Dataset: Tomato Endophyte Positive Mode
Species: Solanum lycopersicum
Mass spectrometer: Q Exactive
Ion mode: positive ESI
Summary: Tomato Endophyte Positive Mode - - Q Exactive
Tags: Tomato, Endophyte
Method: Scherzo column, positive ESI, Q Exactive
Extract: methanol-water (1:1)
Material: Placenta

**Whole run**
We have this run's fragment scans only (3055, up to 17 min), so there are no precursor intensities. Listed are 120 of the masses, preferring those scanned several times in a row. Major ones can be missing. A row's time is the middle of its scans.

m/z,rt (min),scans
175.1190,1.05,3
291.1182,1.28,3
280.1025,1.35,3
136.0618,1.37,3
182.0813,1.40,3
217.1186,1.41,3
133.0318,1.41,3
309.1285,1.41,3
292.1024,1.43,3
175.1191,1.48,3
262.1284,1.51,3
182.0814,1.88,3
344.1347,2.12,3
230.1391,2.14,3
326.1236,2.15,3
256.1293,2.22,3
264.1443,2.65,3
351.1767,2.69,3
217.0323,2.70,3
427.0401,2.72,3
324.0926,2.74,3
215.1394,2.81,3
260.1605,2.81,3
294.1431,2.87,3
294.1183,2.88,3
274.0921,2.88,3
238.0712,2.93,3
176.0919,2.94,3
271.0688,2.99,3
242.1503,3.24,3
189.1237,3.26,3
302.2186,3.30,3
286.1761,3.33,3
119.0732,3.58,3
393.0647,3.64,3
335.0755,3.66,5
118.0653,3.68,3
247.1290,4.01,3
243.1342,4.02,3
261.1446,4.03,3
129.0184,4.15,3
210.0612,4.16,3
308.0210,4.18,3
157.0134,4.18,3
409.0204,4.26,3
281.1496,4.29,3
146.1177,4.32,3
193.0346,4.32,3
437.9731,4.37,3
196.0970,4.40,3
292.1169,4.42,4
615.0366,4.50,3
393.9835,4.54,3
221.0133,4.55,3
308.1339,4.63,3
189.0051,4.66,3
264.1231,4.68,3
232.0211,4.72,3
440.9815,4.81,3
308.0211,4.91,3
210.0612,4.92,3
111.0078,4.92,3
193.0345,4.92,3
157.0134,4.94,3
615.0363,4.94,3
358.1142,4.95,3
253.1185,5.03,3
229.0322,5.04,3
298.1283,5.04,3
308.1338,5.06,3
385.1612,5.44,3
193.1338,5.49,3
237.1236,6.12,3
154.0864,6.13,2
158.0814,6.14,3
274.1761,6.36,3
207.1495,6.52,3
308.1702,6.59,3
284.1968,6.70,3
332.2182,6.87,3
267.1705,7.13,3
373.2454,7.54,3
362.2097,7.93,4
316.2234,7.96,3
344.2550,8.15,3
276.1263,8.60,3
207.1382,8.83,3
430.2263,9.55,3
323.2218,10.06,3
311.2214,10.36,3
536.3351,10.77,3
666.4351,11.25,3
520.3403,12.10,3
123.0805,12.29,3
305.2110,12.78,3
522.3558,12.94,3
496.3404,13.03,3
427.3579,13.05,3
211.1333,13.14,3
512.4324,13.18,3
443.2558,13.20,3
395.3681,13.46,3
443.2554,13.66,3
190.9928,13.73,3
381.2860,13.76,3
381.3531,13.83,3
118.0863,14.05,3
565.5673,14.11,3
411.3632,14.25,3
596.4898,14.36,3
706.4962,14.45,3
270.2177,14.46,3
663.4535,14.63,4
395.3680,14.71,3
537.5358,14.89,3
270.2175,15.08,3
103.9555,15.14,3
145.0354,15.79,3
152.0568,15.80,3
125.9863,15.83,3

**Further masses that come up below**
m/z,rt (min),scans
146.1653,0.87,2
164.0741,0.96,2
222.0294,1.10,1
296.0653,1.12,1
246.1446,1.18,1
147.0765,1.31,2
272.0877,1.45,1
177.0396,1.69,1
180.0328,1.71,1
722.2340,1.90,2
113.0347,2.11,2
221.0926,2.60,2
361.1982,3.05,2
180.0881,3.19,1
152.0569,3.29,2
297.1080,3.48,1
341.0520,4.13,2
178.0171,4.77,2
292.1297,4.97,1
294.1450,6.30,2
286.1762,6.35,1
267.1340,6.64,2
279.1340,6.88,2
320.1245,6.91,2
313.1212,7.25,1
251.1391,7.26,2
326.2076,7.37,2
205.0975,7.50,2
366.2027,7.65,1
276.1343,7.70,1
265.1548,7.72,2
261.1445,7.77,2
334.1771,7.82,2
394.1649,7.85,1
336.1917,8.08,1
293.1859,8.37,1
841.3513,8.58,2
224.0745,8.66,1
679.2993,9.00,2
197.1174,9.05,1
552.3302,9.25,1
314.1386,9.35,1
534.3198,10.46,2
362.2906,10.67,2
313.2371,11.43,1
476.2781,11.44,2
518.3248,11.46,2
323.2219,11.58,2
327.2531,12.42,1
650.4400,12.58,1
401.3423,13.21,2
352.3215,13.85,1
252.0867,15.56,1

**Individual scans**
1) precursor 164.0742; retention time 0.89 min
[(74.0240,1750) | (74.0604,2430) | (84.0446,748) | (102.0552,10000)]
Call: Best structure, with high confidence: S-methylmethionine, C[S+](C)CCC(N)C(=O)O (C6H14NO2S, [M]+). Likely class: Carboxylic acids and derivatives.
Fragment ions:
- 102.0552: C4H8NO2+ (*CCC(N)C(=O)O)
- 84.0446: C4H6NO+
- 74.0604: C3H8NO+ (C3H6OS lost)
- 74.0240: C2H4NO2+ (C4H10S lost)
Possible structures for C6H14NO2S [M]+ (probability):
- S-methylmethionine, C[S+](C)CCC(N)C(=O)O (91%)
- something else (9%)

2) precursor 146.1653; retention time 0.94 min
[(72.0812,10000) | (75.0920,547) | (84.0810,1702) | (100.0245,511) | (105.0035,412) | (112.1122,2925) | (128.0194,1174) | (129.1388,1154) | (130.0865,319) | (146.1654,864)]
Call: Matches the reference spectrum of spermidine. Formula C7H19N3, ion [M+H]+, structure NCCCCNCCCN. A positional isomer or stereoisomer could give the same spectrum.
Fragment ions:
- 146.1654: C7H20N3+ precursor
- 129.1388: C7H17N2+ (NH3 lost)
- 75.0920: C3H11N2+ (C4H9N lost)
- 72.0812: C4H10N+ (*CCCCN)

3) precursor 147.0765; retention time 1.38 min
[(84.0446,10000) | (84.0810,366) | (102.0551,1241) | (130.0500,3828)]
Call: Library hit: Glutamine; C5H10N2O3; [M+H]+; N=C(O)CCC(N)C(=O)O.
Fragment ions:
- 130.0500: C5H8NO3+ (NH3 lost)
- 102.0551: C4H8NO2+ (CH3NO lost)
- 84.0446: C4H6NO+ (CH5NO2 lost)

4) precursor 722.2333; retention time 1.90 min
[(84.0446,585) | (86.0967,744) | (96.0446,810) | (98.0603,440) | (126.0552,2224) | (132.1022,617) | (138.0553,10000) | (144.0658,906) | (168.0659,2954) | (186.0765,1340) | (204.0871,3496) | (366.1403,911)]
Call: [M+H]+ of C26H43NO22; a weak lead is CC(=O)NC1C(O)OC(CO)C(O)C1OC1OC(C(=O)O)C(OC2OC(CO)C(OC3OC(CO)C(O)C(O)C3O)C(O)C2O)C(O)C1O or something close to it.
Fragment ions:
- 366.1403: C14H24NO10+
- 204.0871: C8H14NO5+
- 186.0765: C8H12NO4+
- 168.0659: C8H10NO3+
- 144.0658: C6H10NO3+
- 138.0553: C7H8NO2+
- 132.1022: C6H14NO2+
- 126.0552: C6H8NO2+
- 98.0603: C5H8NO+
- 96.0446: C5H6NO+
- 86.0967: C5H12N+
- 84.0446: C4H6NO+

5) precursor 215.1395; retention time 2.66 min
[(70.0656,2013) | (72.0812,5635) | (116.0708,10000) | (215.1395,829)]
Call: [M+H]+ of C10H18N2O3; probably Valylproline, CC(C)C(N)C(=O)N1CCCC1C(=O)O or a near isomer.
Fragment ions:
- 215.1395: C10H19N2O3+ precursor
- 116.0708: C5H10NO2+ (C5H9NO lost)
- 72.0812: C4H10N+ (C6H9NO3 lost)
- 70.0656: C4H8N+ (C6H11NO3 lost)

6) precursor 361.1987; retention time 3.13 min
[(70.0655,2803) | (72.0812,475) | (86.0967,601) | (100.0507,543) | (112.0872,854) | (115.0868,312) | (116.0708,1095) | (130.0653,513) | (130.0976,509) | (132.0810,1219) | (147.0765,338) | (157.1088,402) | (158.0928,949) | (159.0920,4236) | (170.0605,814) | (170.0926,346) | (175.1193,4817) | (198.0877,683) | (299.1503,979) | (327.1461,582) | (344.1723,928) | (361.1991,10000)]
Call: [M+H]+ of C17H24N6O3; a weak lead is tryptophylarginine, NC(N)=NCCCC(NC(=O)C(N)Cc1c[nH]c2ccccc12)C(=O)O or something close to it.
Fragment ions:
- 361.1991: C17H25N6O3+ precursor
- 344.1723: C17H22N5O3+ (NH3 lost)
- 299.1503: C16H19N4O2+ (CH6N2O lost)
- 198.0877: C8H12N3O3+ (C9H13N3 lost)
- 175.1193: C6H15N4O2+ (C11H10N2O lost)
- 170.0926: C7H12N3O2+ (C10H13N3O lost)
- 170.0605: C11H8NO+ (C6H17N5O2 lost)
- 159.0920: C10H11N2+
- 158.0928: C6H12N3O2+
- 157.1088: C6H13N4O+
- 147.0765: C5H11N2O3+
- 132.0810: C9H10N+
- 130.0976: C5H12N3O+
- 130.0653: C9H8N+
- 116.0708: C5H10NO2+
- 115.0868: C5H11N2O+
- 112.0872: C5H10N3+
- 100.0507: C3H6N3O+
- 86.0967: C5H12N+
- 72.0812: C4H10N+
- 70.0655: C4H8N+

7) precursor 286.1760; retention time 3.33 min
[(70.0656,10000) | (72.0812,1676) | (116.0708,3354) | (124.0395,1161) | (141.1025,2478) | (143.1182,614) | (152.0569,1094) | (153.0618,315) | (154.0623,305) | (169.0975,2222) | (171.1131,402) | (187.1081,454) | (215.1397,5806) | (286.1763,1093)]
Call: [M+H]+ of C13H23N3O4; a weak lead is Ala-Pro-Val, CC(N)C(=O)N1CCCC1C(=O)NC(C(=O)O)C(C)C or something close to it.
Fragment ions:
- 286.1763: C13H24N3O4+ precursor
- 215.1397: C10H19N2O3+ (C3H5NO lost)
- 187.1081: C8H15N2O3+ (C5H9NO lost)
- 171.1131: C8H15N2O2+ (C5H9NO2 lost)
- 169.0975: C8H13N2O2+ (C5H11NO2 lost)
- 143.1182: C7H15N2O+ (C6H9NO3 lost)
- 141.1025: C7H13N2O+ (C6H11NO3 lost)
- 124.0395: C6H6NO2+ (C7H18N2O2 lost)
- 116.0708: C5H10NO2+ (C8H14N2O2 lost)
- 72.0812: C4H10N+
- 70.0656: C4H8N+

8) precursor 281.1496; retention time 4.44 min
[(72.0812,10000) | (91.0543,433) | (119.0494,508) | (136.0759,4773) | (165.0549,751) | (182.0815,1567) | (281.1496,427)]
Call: C14H20N2O4, seen as [M+H]+. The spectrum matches Val-Tyr, C(Cc1ccc(O)cc1)(NC(=O)C(N)C(C)C)C(=O)O (MSI level 2). Regioisomers cannot be ruled out by MS2.
Fragment ions:
- 281.1496: C14H21N2O4+ precursor
- 182.0815: C9H12NO3+ (*NC(Cc1ccc(O)cc1)C(=O)O)
- 165.0549: C9H9O3+ (*C(Cc1ccc(O)cc1)C(=O)O)
- 136.0759: C8H10NO+ tyrosine immonium
- 119.0494: C8H7O+ (C6H14N2O3 lost)
- 91.0543: C7H7+ benzyl/tropylium
- 72.0812: C4H10N+ valine immonium

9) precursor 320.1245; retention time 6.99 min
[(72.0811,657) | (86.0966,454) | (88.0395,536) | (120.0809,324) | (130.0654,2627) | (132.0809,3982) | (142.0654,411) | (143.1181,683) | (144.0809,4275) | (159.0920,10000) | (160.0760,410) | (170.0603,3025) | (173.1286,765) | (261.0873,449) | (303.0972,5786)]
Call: [M+H]+ of C15H17N3O5; probably Tryptophyl-Aspartate, NC(Cc1c[nH]c2ccccc12)C(=O)NC(CC(=O)O)C(=O)O or a near isomer. Likely class: Carboxylic acids and derivatives.
Fragment ions:
- 303.0972: C15H15N2O5+ (NH3 lost)
- 261.0873: C13H13N2O4+ (C2H5NO lost)
- 170.0603: C11H8NO+ (C4H10N2O4 lost)
- 160.0760: C10H10NO+ (C5H8N2O4 lost)
- 159.0920: C10H11N2+ (C5H7NO5 lost)
- 144.0809: C10H10N+ (C5H8N2O5 lost)
- 142.0654: C10H8N+ (C5H10N2O5 lost)
- 132.0809: C9H10N+ (C6H8N2O5 lost)
- 130.0654: C9H8N+ (C6H10N2O5 lost)
- 88.0395: C3H6NO2+
- 86.0966: C5H12N+
- 72.0811: C4H10N+

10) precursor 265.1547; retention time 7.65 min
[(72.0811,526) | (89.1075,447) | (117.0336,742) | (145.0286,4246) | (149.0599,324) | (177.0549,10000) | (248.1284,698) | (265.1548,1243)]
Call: Level 2: Feruloylputrescine | C14H20N2O3 | [M+H]+ | COc1cc(C=CC(=O)NCCCCN)ccc1O Regioisomers cannot be ruled out by MS2.
Fragment ions:
- 265.1548: C14H21N2O3+ precursor
- 248.1284: C14H18NO3+ (NH3 lost)
- 177.0549: C10H9O3+ feruloyl acylium
- 145.0286: C9H5O2+
- 117.0336: C8H5O+ (C6H16N2O2 lost)
- 89.1075: C4H13N2+ (*NCCCCN)
- 72.0811: C4H10N+ (*CCCCN)

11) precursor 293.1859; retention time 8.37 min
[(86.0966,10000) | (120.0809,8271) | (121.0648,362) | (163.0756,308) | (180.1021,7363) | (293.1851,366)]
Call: [M+H]+ of C16H24N2O3; probably COC(=O)C(Cc1ccccc1)NC(=O)C(N)CC(C)C or a near isomer.
Fragment ions:
- 293.1851: C16H25N2O3+ precursor
- 180.1021: C10H14NO2+ (C6H11NO lost)
- 120.0809: C8H10N+ (C8H15NO3 lost)
- 86.0966: C5H12N+

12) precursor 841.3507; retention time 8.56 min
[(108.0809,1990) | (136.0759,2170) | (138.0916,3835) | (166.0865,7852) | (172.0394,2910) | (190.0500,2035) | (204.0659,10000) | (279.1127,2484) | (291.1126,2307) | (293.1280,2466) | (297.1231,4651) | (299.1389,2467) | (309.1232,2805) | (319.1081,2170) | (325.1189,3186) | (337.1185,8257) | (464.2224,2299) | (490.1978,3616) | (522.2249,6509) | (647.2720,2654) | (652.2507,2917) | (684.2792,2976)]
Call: [M+H]+ of C41H52N4O15; a weak lead is COC(=O)C1C(=O)c2c([nH]c(Cc3[nH]c(C=O)c(C)c3CCOC3OC(CO)C(O)C(O)C3O)c2C)C1c1[nH]c(CC2NC(=O)C(C(O)CO)=C2C)c(C)c1CCC(=O)O or something close to it. Likely class: Tetrapyrroles and derivatives.
Fragment ions:
- 652.2507: C33H38N3O11+ (C8H15NO4 lost)
- 522.2249: C28H32N3O7+
- 490.1978: C27H28N3O6+
- 464.2224: C31H30NO3+
- 337.1185: C19H17N2O4+
- 325.1189: C18H17N2O4+
- 319.1081: C19H15N2O3+
- 309.1232: C18H17N2O3+
- 299.1389: C17H19N2O3+
- 297.1231: C17H17N2O3+
- 293.1280: C18H17N2O2+
- 291.1126: C18H15N2O2+
- 279.1127: C17H15N2O2+
- 204.0659: C11H10NO3+
- 190.0500: C10H8NO3+
- 172.0394: C10H6NO2+
- 166.0865: C9H12NO2+
- 138.0916: C8H12NO+
- 136.0759: C8H10NO+
- 108.0809: C7H10N+

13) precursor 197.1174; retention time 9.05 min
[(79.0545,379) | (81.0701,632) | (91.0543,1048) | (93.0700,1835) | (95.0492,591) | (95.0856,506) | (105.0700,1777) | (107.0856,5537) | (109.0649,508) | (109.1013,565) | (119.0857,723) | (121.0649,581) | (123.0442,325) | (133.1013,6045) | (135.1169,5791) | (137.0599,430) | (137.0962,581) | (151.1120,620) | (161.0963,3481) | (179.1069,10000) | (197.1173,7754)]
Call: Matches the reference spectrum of Loliolide. Formula C11H16O3, ion [M+H]+, structure C1(=O)C=C2C(C)(C)CC(O)CC2(C)O1.
Fragment ions:
- 197.1173: C11H17O3+ precursor
- 179.1069: C11H15O2+ (H2O lost)
- 161.0963: C11H13O+ (2 H2O lost)
- 151.1120: C10H15O+ (CH2O2 lost)
- 137.0962: C9H13O+ (C2H4O2 lost)
- 137.0599: C8H9O2+ (C3H8O lost)
- 135.1169: C10H15+ (CH2O3 lost)
- 133.1013: C10H13+ (CH2O2 + H2O lost)
- 123.0442: C7H7O2+ (C4H10O lost)
- 121.0649: C8H9O+ (C3H8O2 lost)
- 119.0857: C9H11+ (C2H6O3 lost)
- 109.1013: C8H13+ (C3H4O3 lost)
- 109.0649: C7H9O+ (C4H8O2 lost)
- 107.0856: C8H11+ (C3H6O3 lost)
- 105.0700: C8H9+ (C3H8O3 lost)
- 95.0856: C7H11+ (C4H6O3 lost)
- 95.0492: C6H7O+ (C5H10O2 lost)
- 93.0700: C7H9+ (C4H8O3 lost)
- 91.0543: C7H7+ (C4H10O3 lost)
- 81.0701: C6H9+ (C5H8O3 lost)
- 79.0545: C6H7+ (C5H10O3 lost)

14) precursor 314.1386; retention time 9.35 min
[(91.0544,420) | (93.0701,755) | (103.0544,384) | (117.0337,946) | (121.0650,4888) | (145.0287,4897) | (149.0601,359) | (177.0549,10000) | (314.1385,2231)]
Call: [M+H]+ of feruloyltyramine (C18H19NO4); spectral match. COc1cc(C=CC(=O)NCCc2ccc(O)cc2)ccc1O.
Fragment ions:
- 314.1385: C18H20NO4+ precursor
- 177.0549: C10H9O3+ feruloyl acylium
- 149.0601: C9H9O2+ (*C=Cc1ccc(O)c(OC)c1)
- 145.0287: C9H5O2+ (C9H15NO2 lost)
- 121.0650: C8H9O+ (*CCc1ccc(O)cc1)
- 117.0337: C8H5O+ (C10H15NO3 lost)
- 103.0544: C8H7+
- 93.0701: C7H9+
- 91.0544: C7H7+ benzyl/tropylium

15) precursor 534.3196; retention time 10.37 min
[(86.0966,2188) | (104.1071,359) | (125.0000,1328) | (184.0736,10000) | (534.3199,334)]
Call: Probably PC 18:2, C26H48NO8P, as [M+H]+.
Fragment ions:
- 534.3199: C26H49NO8P+ precursor
- 184.0736: C5H15NO4P+
- 125.0000: C2H6O4P+
- 86.0966: C5H12N+

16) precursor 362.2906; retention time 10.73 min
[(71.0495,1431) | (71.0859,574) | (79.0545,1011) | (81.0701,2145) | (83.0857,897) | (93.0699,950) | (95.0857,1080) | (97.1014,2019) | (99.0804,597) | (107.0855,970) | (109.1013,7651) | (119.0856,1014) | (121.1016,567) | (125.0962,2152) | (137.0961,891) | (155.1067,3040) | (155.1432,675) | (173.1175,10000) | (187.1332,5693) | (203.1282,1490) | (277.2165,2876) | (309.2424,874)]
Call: Probably FA 19:1;O3, C19H36O5, as [M+NH4]+.
Fragment ions:
- 309.2424: C19H33O3+ (2 H2O + NH3 lost)
- 277.2165: C18H29O2+
- 203.1282: C10H19O4+ (C9H21NO lost)
- 187.1332: C10H19O3+ (C9H21NO2 lost)
- 173.1175: C9H17O3+ (C10H23NO2 lost)
- 155.1432: C10H19O+
- 155.1067: C9H15O2+
- 137.0961: C9H13O+
- 125.0962: C8H13O+
- 121.1016: C9H13+
- 119.0856: C9H11+
- 109.1013: C8H13+
- 107.0855: C8H11+
- 99.0804: C6H11O+
- 97.1014: C7H13+
- 95.0857: C7H11+
- 93.0699: C7H9+
- 83.0857: C6H11+
- 81.0701: C6H9+
- 79.0545: C6H7+
- 71.0859: C5H11+
- 71.0495: C4H7O+

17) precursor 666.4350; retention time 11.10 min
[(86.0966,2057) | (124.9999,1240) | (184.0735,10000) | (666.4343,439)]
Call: A weak lead: PC 25:1;O2, C33H64NO10P, [M+H]+.
Fragment ions:
- 666.4343: C33H65NO10P+ precursor
- 184.0735: C5H15NO4P+
- 124.9999: C2H6O4P+
- 86.0966: C5H12N+

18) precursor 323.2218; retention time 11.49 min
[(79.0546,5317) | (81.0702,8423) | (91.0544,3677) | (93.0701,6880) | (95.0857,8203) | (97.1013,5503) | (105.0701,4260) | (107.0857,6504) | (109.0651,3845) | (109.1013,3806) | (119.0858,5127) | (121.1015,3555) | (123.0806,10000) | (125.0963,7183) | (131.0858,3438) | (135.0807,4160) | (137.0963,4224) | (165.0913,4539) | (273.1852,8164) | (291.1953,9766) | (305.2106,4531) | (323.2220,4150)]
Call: A weak lead: FA 18:4;O2 methyl ester, C19H30O4, [M+H]+.
Fragment ions:
- 323.2220: C19H31O4+ precursor
- 305.2106: C19H29O3+ (H2O lost)
- 291.1953: C18H27O3+ (CH4O lost)
- 273.1852: C18H25O2+
- 165.0913: C10H13O2+ (C9H18O2 lost)
- 137.0963: C9H13O+ (C10H18O3 lost)
- 135.0807: C9H11O+ (C10H20O3 lost)
- 131.0858: C10H11+ (C9H20O4 lost)
- 125.0963: C8H13O+ (C11H18O3 lost)
- 123.0806: C8H11O+
- 121.1015: C9H13+
- 119.0858: C9H11+
- 109.1013: C8H13+
- 109.0651: C7H9O+
- 107.0857: C8H11+
- 105.0701: C8H9+
- 97.1013: C7H13+
- 95.0857: C7H11+
- 93.0701: C7H9+
- 91.0544: C7H7+
- 81.0702: C6H9+
- 79.0546: C6H7+

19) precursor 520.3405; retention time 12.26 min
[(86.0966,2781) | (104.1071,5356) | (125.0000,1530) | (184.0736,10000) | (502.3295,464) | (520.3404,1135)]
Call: Fragments are those of a lysophosphatidylcholine. Mass fits LPC 18:2, C26H50NO7P, as [M+H]+.
Fragment ions:
- 520.3404: C26H51NO7P+ precursor
- 502.3295: C26H49NO6P+ (H2O lost)
- 184.0736: C5H15NO4P+
- 125.0000: C2H6O4P+
- 104.1071: C5H14NO+
- 86.0966: C5H12N+

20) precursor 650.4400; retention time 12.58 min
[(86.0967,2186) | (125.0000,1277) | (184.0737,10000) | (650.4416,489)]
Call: Probably PC 25:1;O, C33H65NO9P, as [M]+.
Fragment ions:
- 650.4416: C33H65NO9P+ precursor
- 184.0737: C5H15NO4P+
- 125.0000: C2H6O4P+
- 86.0967: C5H12N+

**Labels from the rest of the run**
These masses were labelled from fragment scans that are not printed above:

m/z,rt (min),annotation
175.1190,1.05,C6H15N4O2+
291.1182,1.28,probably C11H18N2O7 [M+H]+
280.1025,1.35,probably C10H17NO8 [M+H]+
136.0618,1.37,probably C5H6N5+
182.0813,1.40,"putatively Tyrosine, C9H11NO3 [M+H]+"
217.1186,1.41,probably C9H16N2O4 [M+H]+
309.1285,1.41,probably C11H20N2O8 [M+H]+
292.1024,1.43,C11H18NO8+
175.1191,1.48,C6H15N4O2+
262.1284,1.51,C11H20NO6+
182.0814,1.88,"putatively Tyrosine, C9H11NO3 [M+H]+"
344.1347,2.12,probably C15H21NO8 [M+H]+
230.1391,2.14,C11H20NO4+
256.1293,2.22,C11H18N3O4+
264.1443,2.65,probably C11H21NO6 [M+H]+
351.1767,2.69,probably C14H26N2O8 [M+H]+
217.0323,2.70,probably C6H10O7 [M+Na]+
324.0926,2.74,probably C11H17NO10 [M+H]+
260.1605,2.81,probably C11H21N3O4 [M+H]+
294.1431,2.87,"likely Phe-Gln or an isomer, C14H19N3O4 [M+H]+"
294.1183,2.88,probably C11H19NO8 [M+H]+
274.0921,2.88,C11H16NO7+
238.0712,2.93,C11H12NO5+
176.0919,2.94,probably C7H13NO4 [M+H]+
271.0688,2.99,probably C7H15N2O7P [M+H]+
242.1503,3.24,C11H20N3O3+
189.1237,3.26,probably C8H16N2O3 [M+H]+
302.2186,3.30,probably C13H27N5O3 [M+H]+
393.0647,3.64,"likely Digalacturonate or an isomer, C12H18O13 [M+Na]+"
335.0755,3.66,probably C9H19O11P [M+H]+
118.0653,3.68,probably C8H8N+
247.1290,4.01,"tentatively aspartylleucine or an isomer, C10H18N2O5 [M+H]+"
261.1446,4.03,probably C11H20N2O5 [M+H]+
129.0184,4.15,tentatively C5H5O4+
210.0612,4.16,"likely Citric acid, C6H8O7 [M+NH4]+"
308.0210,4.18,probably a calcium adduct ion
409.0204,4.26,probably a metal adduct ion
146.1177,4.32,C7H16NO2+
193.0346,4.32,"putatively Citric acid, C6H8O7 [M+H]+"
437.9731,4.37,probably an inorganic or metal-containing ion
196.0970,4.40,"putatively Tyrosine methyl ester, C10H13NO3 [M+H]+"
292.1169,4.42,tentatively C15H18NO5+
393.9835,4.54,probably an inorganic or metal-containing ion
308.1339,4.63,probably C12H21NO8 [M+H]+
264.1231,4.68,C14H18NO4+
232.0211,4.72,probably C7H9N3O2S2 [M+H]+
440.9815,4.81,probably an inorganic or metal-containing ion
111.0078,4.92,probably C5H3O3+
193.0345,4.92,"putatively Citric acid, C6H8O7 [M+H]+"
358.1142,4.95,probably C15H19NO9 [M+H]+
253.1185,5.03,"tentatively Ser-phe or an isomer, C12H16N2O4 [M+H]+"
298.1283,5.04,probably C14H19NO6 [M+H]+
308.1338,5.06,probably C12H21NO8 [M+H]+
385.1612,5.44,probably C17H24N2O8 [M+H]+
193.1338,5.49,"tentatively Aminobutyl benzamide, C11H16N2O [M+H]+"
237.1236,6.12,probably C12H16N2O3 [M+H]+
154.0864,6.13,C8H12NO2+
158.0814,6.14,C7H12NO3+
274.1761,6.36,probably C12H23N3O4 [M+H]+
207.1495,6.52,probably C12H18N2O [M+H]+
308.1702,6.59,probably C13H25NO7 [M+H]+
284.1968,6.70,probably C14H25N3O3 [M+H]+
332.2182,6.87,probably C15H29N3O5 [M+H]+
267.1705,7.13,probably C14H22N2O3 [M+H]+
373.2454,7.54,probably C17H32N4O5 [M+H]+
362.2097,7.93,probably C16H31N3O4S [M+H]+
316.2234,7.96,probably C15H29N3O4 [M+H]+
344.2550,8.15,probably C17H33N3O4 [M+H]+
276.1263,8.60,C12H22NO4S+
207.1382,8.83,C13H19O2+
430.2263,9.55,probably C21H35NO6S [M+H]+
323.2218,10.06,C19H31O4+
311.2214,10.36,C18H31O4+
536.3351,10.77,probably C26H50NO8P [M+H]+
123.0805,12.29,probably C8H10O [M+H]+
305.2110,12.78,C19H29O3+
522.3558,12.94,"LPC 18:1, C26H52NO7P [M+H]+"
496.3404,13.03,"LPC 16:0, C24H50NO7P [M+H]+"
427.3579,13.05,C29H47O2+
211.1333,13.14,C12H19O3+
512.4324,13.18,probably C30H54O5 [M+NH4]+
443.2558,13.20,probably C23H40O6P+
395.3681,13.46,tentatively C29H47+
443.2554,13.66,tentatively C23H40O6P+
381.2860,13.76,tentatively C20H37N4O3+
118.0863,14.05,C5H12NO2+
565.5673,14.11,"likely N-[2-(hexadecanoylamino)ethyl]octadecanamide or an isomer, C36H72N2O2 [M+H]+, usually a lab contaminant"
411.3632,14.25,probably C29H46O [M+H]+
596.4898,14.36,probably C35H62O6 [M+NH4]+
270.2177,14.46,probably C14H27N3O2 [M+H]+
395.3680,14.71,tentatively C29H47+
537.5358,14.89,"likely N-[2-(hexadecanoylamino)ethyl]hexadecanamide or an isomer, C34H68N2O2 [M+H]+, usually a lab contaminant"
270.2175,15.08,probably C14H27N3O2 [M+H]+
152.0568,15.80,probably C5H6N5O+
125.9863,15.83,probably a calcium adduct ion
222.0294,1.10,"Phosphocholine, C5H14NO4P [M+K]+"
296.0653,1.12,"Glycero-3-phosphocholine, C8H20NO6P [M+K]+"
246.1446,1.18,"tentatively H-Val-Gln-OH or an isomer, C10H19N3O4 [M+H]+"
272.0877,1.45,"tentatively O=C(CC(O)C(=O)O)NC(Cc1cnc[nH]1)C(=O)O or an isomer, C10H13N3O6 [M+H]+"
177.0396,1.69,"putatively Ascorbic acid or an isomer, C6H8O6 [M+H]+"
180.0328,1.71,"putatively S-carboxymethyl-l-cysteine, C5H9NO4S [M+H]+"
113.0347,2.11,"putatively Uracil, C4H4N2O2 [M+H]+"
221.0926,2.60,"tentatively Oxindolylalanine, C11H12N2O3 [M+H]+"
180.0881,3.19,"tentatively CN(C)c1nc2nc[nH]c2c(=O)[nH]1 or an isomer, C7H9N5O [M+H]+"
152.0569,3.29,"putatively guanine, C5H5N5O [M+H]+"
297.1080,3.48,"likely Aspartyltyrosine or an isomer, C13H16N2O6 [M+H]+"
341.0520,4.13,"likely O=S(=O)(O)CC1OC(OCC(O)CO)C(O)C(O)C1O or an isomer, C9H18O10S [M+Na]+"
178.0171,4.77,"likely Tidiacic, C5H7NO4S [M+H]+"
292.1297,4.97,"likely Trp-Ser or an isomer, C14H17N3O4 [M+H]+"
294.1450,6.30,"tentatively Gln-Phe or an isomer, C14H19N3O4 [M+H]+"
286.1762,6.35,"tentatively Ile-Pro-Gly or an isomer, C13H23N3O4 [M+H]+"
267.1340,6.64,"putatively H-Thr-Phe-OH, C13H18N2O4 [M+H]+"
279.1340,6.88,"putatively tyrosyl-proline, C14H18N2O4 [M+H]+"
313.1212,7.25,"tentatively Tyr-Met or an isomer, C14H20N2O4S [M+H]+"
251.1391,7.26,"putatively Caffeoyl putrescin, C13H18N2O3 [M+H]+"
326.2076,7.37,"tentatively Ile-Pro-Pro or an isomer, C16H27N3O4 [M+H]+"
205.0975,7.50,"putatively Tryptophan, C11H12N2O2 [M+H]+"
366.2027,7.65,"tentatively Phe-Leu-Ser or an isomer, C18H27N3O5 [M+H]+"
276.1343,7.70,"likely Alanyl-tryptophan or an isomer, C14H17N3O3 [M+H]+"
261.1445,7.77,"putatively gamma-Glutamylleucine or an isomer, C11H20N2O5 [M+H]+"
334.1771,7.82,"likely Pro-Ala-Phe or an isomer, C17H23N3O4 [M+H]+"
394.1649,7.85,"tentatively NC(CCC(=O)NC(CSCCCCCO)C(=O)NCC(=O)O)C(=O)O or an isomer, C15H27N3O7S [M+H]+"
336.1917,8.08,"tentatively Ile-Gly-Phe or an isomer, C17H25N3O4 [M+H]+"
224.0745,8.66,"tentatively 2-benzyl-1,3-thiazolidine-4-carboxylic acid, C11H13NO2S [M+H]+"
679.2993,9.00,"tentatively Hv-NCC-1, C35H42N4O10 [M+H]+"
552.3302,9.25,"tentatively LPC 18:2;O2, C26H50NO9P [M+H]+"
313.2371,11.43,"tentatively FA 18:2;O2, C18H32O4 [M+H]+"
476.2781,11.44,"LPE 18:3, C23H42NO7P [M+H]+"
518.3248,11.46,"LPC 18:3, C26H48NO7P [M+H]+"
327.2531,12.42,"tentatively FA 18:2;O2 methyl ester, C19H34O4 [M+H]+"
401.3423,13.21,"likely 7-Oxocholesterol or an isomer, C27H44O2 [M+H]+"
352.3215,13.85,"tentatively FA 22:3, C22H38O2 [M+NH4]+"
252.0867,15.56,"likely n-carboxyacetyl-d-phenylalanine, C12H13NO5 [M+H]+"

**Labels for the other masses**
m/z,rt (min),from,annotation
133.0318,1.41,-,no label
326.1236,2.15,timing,probably [M+H-H2O]+ of the molecule that gives 344.1347 (C15H21NO8)
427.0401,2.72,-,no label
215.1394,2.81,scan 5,"likely Valylproline or an isomer, C10H18N2O3 [M+H]+"
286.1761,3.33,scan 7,"tentatively Ala-Pro-Val or an isomer, C13H23N3O4 [M+H]+"
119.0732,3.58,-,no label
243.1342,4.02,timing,probably [M+H-H2O]+ of the molecule that gives 261.1446 (C11H20N2O5)
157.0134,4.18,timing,probably [M+H-2H2O]+ of the molecule that gives 210.0612 (likely Citric acid)
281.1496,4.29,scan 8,"putatively Val-Tyr, C14H20N2O4 [M+H]+"
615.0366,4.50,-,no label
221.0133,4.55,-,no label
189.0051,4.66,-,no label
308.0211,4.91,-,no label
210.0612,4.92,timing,probably [M+NH4]+ of the molecule that gives 193.0345 (putatively Citric acid)
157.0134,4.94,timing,probably [M+H-2H2O]+ of the molecule that gives 193.0345 (putatively Citric acid)
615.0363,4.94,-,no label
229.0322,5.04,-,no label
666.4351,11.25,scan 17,"tentatively PC 25:1;O2, C33H64NO10P [M+H]+"
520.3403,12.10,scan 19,"LPC 18:2, C26H50NO7P [M+H]+"
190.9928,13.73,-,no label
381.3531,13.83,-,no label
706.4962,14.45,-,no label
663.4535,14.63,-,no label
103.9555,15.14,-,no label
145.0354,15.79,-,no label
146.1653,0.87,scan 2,"putatively spermidine, C7H19N3 [M+H]+"
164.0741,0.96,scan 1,"S-methylmethionine, C6H14NO2S [M]+"
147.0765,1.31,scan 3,"putatively Glutamine, C5H10N2O3 [M+H]+"
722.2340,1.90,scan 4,"tentatively CC(=O)NC1C(O)OC(CO)C(O)C1OC1OC(C(=O)O)C(OC2OC(CO)C(OC3OC(CO)C(O)C(O)C3O)C(O)C2O)C(O)C1O or an isomer, C26H43NO22 [M+H]+"
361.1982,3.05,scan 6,"tentatively tryptophylarginine or an isomer, C17H24N6O3 [M+H]+"
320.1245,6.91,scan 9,"likely Tryptophyl-Aspartate or an isomer, C15H17N3O5 [M+H]+"
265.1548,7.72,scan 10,"putatively Feruloylputrescine, C14H20N2O3 [M+H]+"
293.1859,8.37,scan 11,"likely COC(=O)C(Cc1ccccc1)NC(=O)C(N)CC(C)C or an isomer, C16H24N2O3 [M+H]+"
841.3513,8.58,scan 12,"tentatively COC(=O)C1C(=O)c2c([nH]c(Cc3[nH]c(C=O)c(C)c3CCOC3OC(CO)C(O)C(O)C3O)c2C)C1c1[nH]c(CC2NC(=O)C(C(O)CO)=C2C)c(C)c1CCC(=O)O or an isomer, C41H52N4O15 [M+H]+"
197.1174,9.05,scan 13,"putatively Loliolide, C11H16O3 [M+H]+"
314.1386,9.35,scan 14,"putatively feruloyltyramine, C18H19NO4 [M+H]+"
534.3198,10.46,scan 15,"likely PC 18:2, C26H48NO8P [M+H]+"
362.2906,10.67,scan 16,"likely FA 19:1;O3, C19H36O5 [M+NH4]+"
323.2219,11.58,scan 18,"tentatively FA 18:4;O2 methyl ester, C19H30O4 [M+H]+"
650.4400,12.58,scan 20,"likely PC 25:1;O, C33H65NO9P [M]+"

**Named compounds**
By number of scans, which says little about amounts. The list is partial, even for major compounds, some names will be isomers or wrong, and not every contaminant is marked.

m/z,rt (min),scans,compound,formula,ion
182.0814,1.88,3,putatively Tyrosine,C9H11NO3,[M+H]+
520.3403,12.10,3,LPC 18:2,C26H50NO7P,[M+H]+
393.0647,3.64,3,likely Digalacturonate or an isomer,C12H18O13,[M+Na]+
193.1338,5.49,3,tentatively Aminobutyl benzamide,C11H16N2O,[M+H]+
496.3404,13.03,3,LPC 16:0,C24H50NO7P,[M+H]+
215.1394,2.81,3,likely Valylproline or an isomer,C10H18N2O3,[M+H]+
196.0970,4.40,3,putatively Tyrosine methyl ester,C10H13NO3,[M+H]+
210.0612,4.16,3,likely Citric acid,C6H8O7,[M+NH4]+
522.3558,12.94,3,LPC 18:1,C26H52NO7P,[M+H]+
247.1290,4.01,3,tentatively aspartylleucine or an isomer,C10H18N2O5,[M+H]+
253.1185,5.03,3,tentatively Ser-phe or an isomer,C12H16N2O4,[M+H]+
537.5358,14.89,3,"likely N-[2-(hexadecanoylamino)ethyl]hexadecanamide or an isomer, usually a lab contaminant",C34H68N2O2,[M+H]+
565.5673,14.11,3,"likely N-[2-(hexadecanoylamino)ethyl]octadecanamide or an isomer, usually a lab contaminant",C36H72N2O2,[M+H]+
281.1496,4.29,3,putatively Val-Tyr,C14H20N2O4,[M+H]+
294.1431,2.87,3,likely Phe-Gln or an isomer,C14H19N3O4,[M+H]+
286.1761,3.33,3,tentatively Ala-Pro-Val or an isomer,C13H23N3O4,[M+H]+
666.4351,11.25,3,tentatively PC 25:1;O2,C33H64NO10P,[M+H]+
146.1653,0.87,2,putatively spermidine,C7H19N3,[M+H]+
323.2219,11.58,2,tentatively FA 18:4;O2 methyl ester,C19H30O4,[M+H]+
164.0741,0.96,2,S-methylmethionine,C6H14NO2S,[M]+
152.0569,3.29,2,putatively guanine,C5H5N5O,[M+H]+
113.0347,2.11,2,putatively Uracil,C4H4N2O2,[M+H]+
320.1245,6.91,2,likely Tryptophyl-Aspartate or an isomer,C15H17N3O5,[M+H]+
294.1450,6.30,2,tentatively Gln-Phe or an isomer,C14H19N3O4,[M+H]+
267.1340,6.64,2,putatively H-Thr-Phe-OH,C13H18N2O4,[M+H]+
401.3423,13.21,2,likely 7-Oxocholesterol or an isomer,C27H44O2,[M+H]+
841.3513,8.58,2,tentatively COC(=O)C1C(=O)c2c([nH]c(Cc3[nH]c(C=O)c(C)c3CCOC3OC(CO)C(O)C(O)C3O)c2C)C1c1[nH]c(CC2NC(=O)C(C(O)CO)=C2C)c(C)c1CCC(=O)O or an isomer,C41H52N4O15,[M+H]+
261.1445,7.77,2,putatively gamma-Glutamylleucine or an isomer,C11H20N2O5,[M+H]+
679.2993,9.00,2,tentatively Hv-NCC-1,C35H42N4O10,[M+H]+
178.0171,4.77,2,likely Tidiacic,C5H7NO4S,[M+H]+
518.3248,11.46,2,LPC 18:3,C26H48NO7P,[M+H]+
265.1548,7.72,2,putatively Feruloylputrescine,C14H20N2O3,[M+H]+
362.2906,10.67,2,likely FA 19:1;O3,C19H36O5,[M+NH4]+
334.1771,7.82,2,likely Pro-Ala-Phe or an isomer,C17H23N3O4,[M+H]+
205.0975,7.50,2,putatively Tryptophan,C11H12N2O2,[M+H]+
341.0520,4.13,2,likely O=S(=O)(O)CC1OC(OCC(O)CO)C(O)C(O)C1O or an isomer,C9H18O10S,[M+Na]+
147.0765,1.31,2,putatively Glutamine,C5H10N2O3,[M+H]+
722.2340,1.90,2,tentatively CC(=O)NC1C(O)OC(CO)C(O)C1OC1OC(C(=O)O)C(OC2OC(CO)C(OC3OC(CO)C(O)C(O)C3O)C(O)C2O)C(O)C1O or an isomer,C26H43NO22,[M+H]+
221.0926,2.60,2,tentatively Oxindolylalanine,C11H12N2O3,[M+H]+
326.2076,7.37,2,tentatively Ile-Pro-Pro or an isomer,C16H27N3O4,[M+H]+
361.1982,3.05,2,tentatively tryptophylarginine or an isomer,C17H24N6O3,[M+H]+
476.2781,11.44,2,LPE 18:3,C23H42NO7P,[M+H]+
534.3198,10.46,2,likely PC 18:2,C26H48NO8P,[M+H]+
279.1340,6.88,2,putatively tyrosyl-proline,C14H18N2O4,[M+H]+
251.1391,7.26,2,putatively Caffeoyl putrescin,C13H18N2O3,[M+H]+
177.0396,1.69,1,putatively Ascorbic acid or an isomer,C6H8O6,[M+H]+
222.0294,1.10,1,Phosphocholine,C5H14NO4P,[M+K]+
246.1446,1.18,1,tentatively H-Val-Gln-OH or an isomer,C10H19N3O4,[M+H]+
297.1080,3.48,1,likely Aspartyltyrosine or an isomer,C13H16N2O6,[M+H]+
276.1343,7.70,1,likely Alanyl-tryptophan or an isomer,C14H17N3O3,[M+H]+
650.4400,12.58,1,likely PC 25:1;O,C33H65NO9P,[M]+
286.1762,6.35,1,tentatively Ile-Pro-Gly or an isomer,C13H23N3O4,[M+H]+
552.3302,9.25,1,tentatively LPC 18:2;O2,C26H50NO9P,[M+H]+
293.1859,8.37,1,likely COC(=O)C(Cc1ccccc1)NC(=O)C(N)CC(C)C or an isomer,C16H24N2O3,[M+H]+
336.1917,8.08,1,tentatively Ile-Gly-Phe or an isomer,C17H25N3O4,[M+H]+
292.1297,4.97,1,likely Trp-Ser or an isomer,C14H17N3O4,[M+H]+
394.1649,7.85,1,tentatively NC(CCC(=O)NC(CSCCCCCO)C(=O)NCC(=O)O)C(=O)O or an isomer,C15H27N3O7S,[M+H]+
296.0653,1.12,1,Glycero-3-phosphocholine,C8H20NO6P,[M+K]+
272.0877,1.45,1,tentatively O=C(CC(O)C(=O)O)NC(Cc1cnc[nH]1)C(=O)O or an isomer,C10H13N3O6,[M+H]+
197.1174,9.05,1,putatively Loliolide,C11H16O3,[M+H]+
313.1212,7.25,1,tentatively Tyr-Met or an isomer,C14H20N2O4S,[M+H]+
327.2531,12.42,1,tentatively FA 18:2;O2 methyl ester,C19H34O4,[M+H]+
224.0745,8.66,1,"tentatively 2-benzyl-1,3-thiazolidine-4-carboxylic acid",C11H13NO2S,[M+H]+
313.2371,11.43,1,tentatively FA 18:2;O2,C18H32O4,[M+H]+
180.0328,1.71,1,putatively S-carboxymethyl-l-cysteine,C5H9NO4S,[M+H]+
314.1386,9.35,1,putatively feruloyltyramine,C18H19NO4,[M+H]+
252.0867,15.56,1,likely n-carboxyacetyl-d-phenylalanine,C12H13NO5,[M+H]+
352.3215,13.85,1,tentatively FA 22:3,C22H38O2,[M+NH4]+
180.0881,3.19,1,tentatively CN(C)c1nc2nc[nH]c2c(=O)[nH]1 or an isomer,C7H9N5O,[M+H]+
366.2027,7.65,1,tentatively Phe-Leu-Ser or an isomer,C18H27N3O5,[M+H]+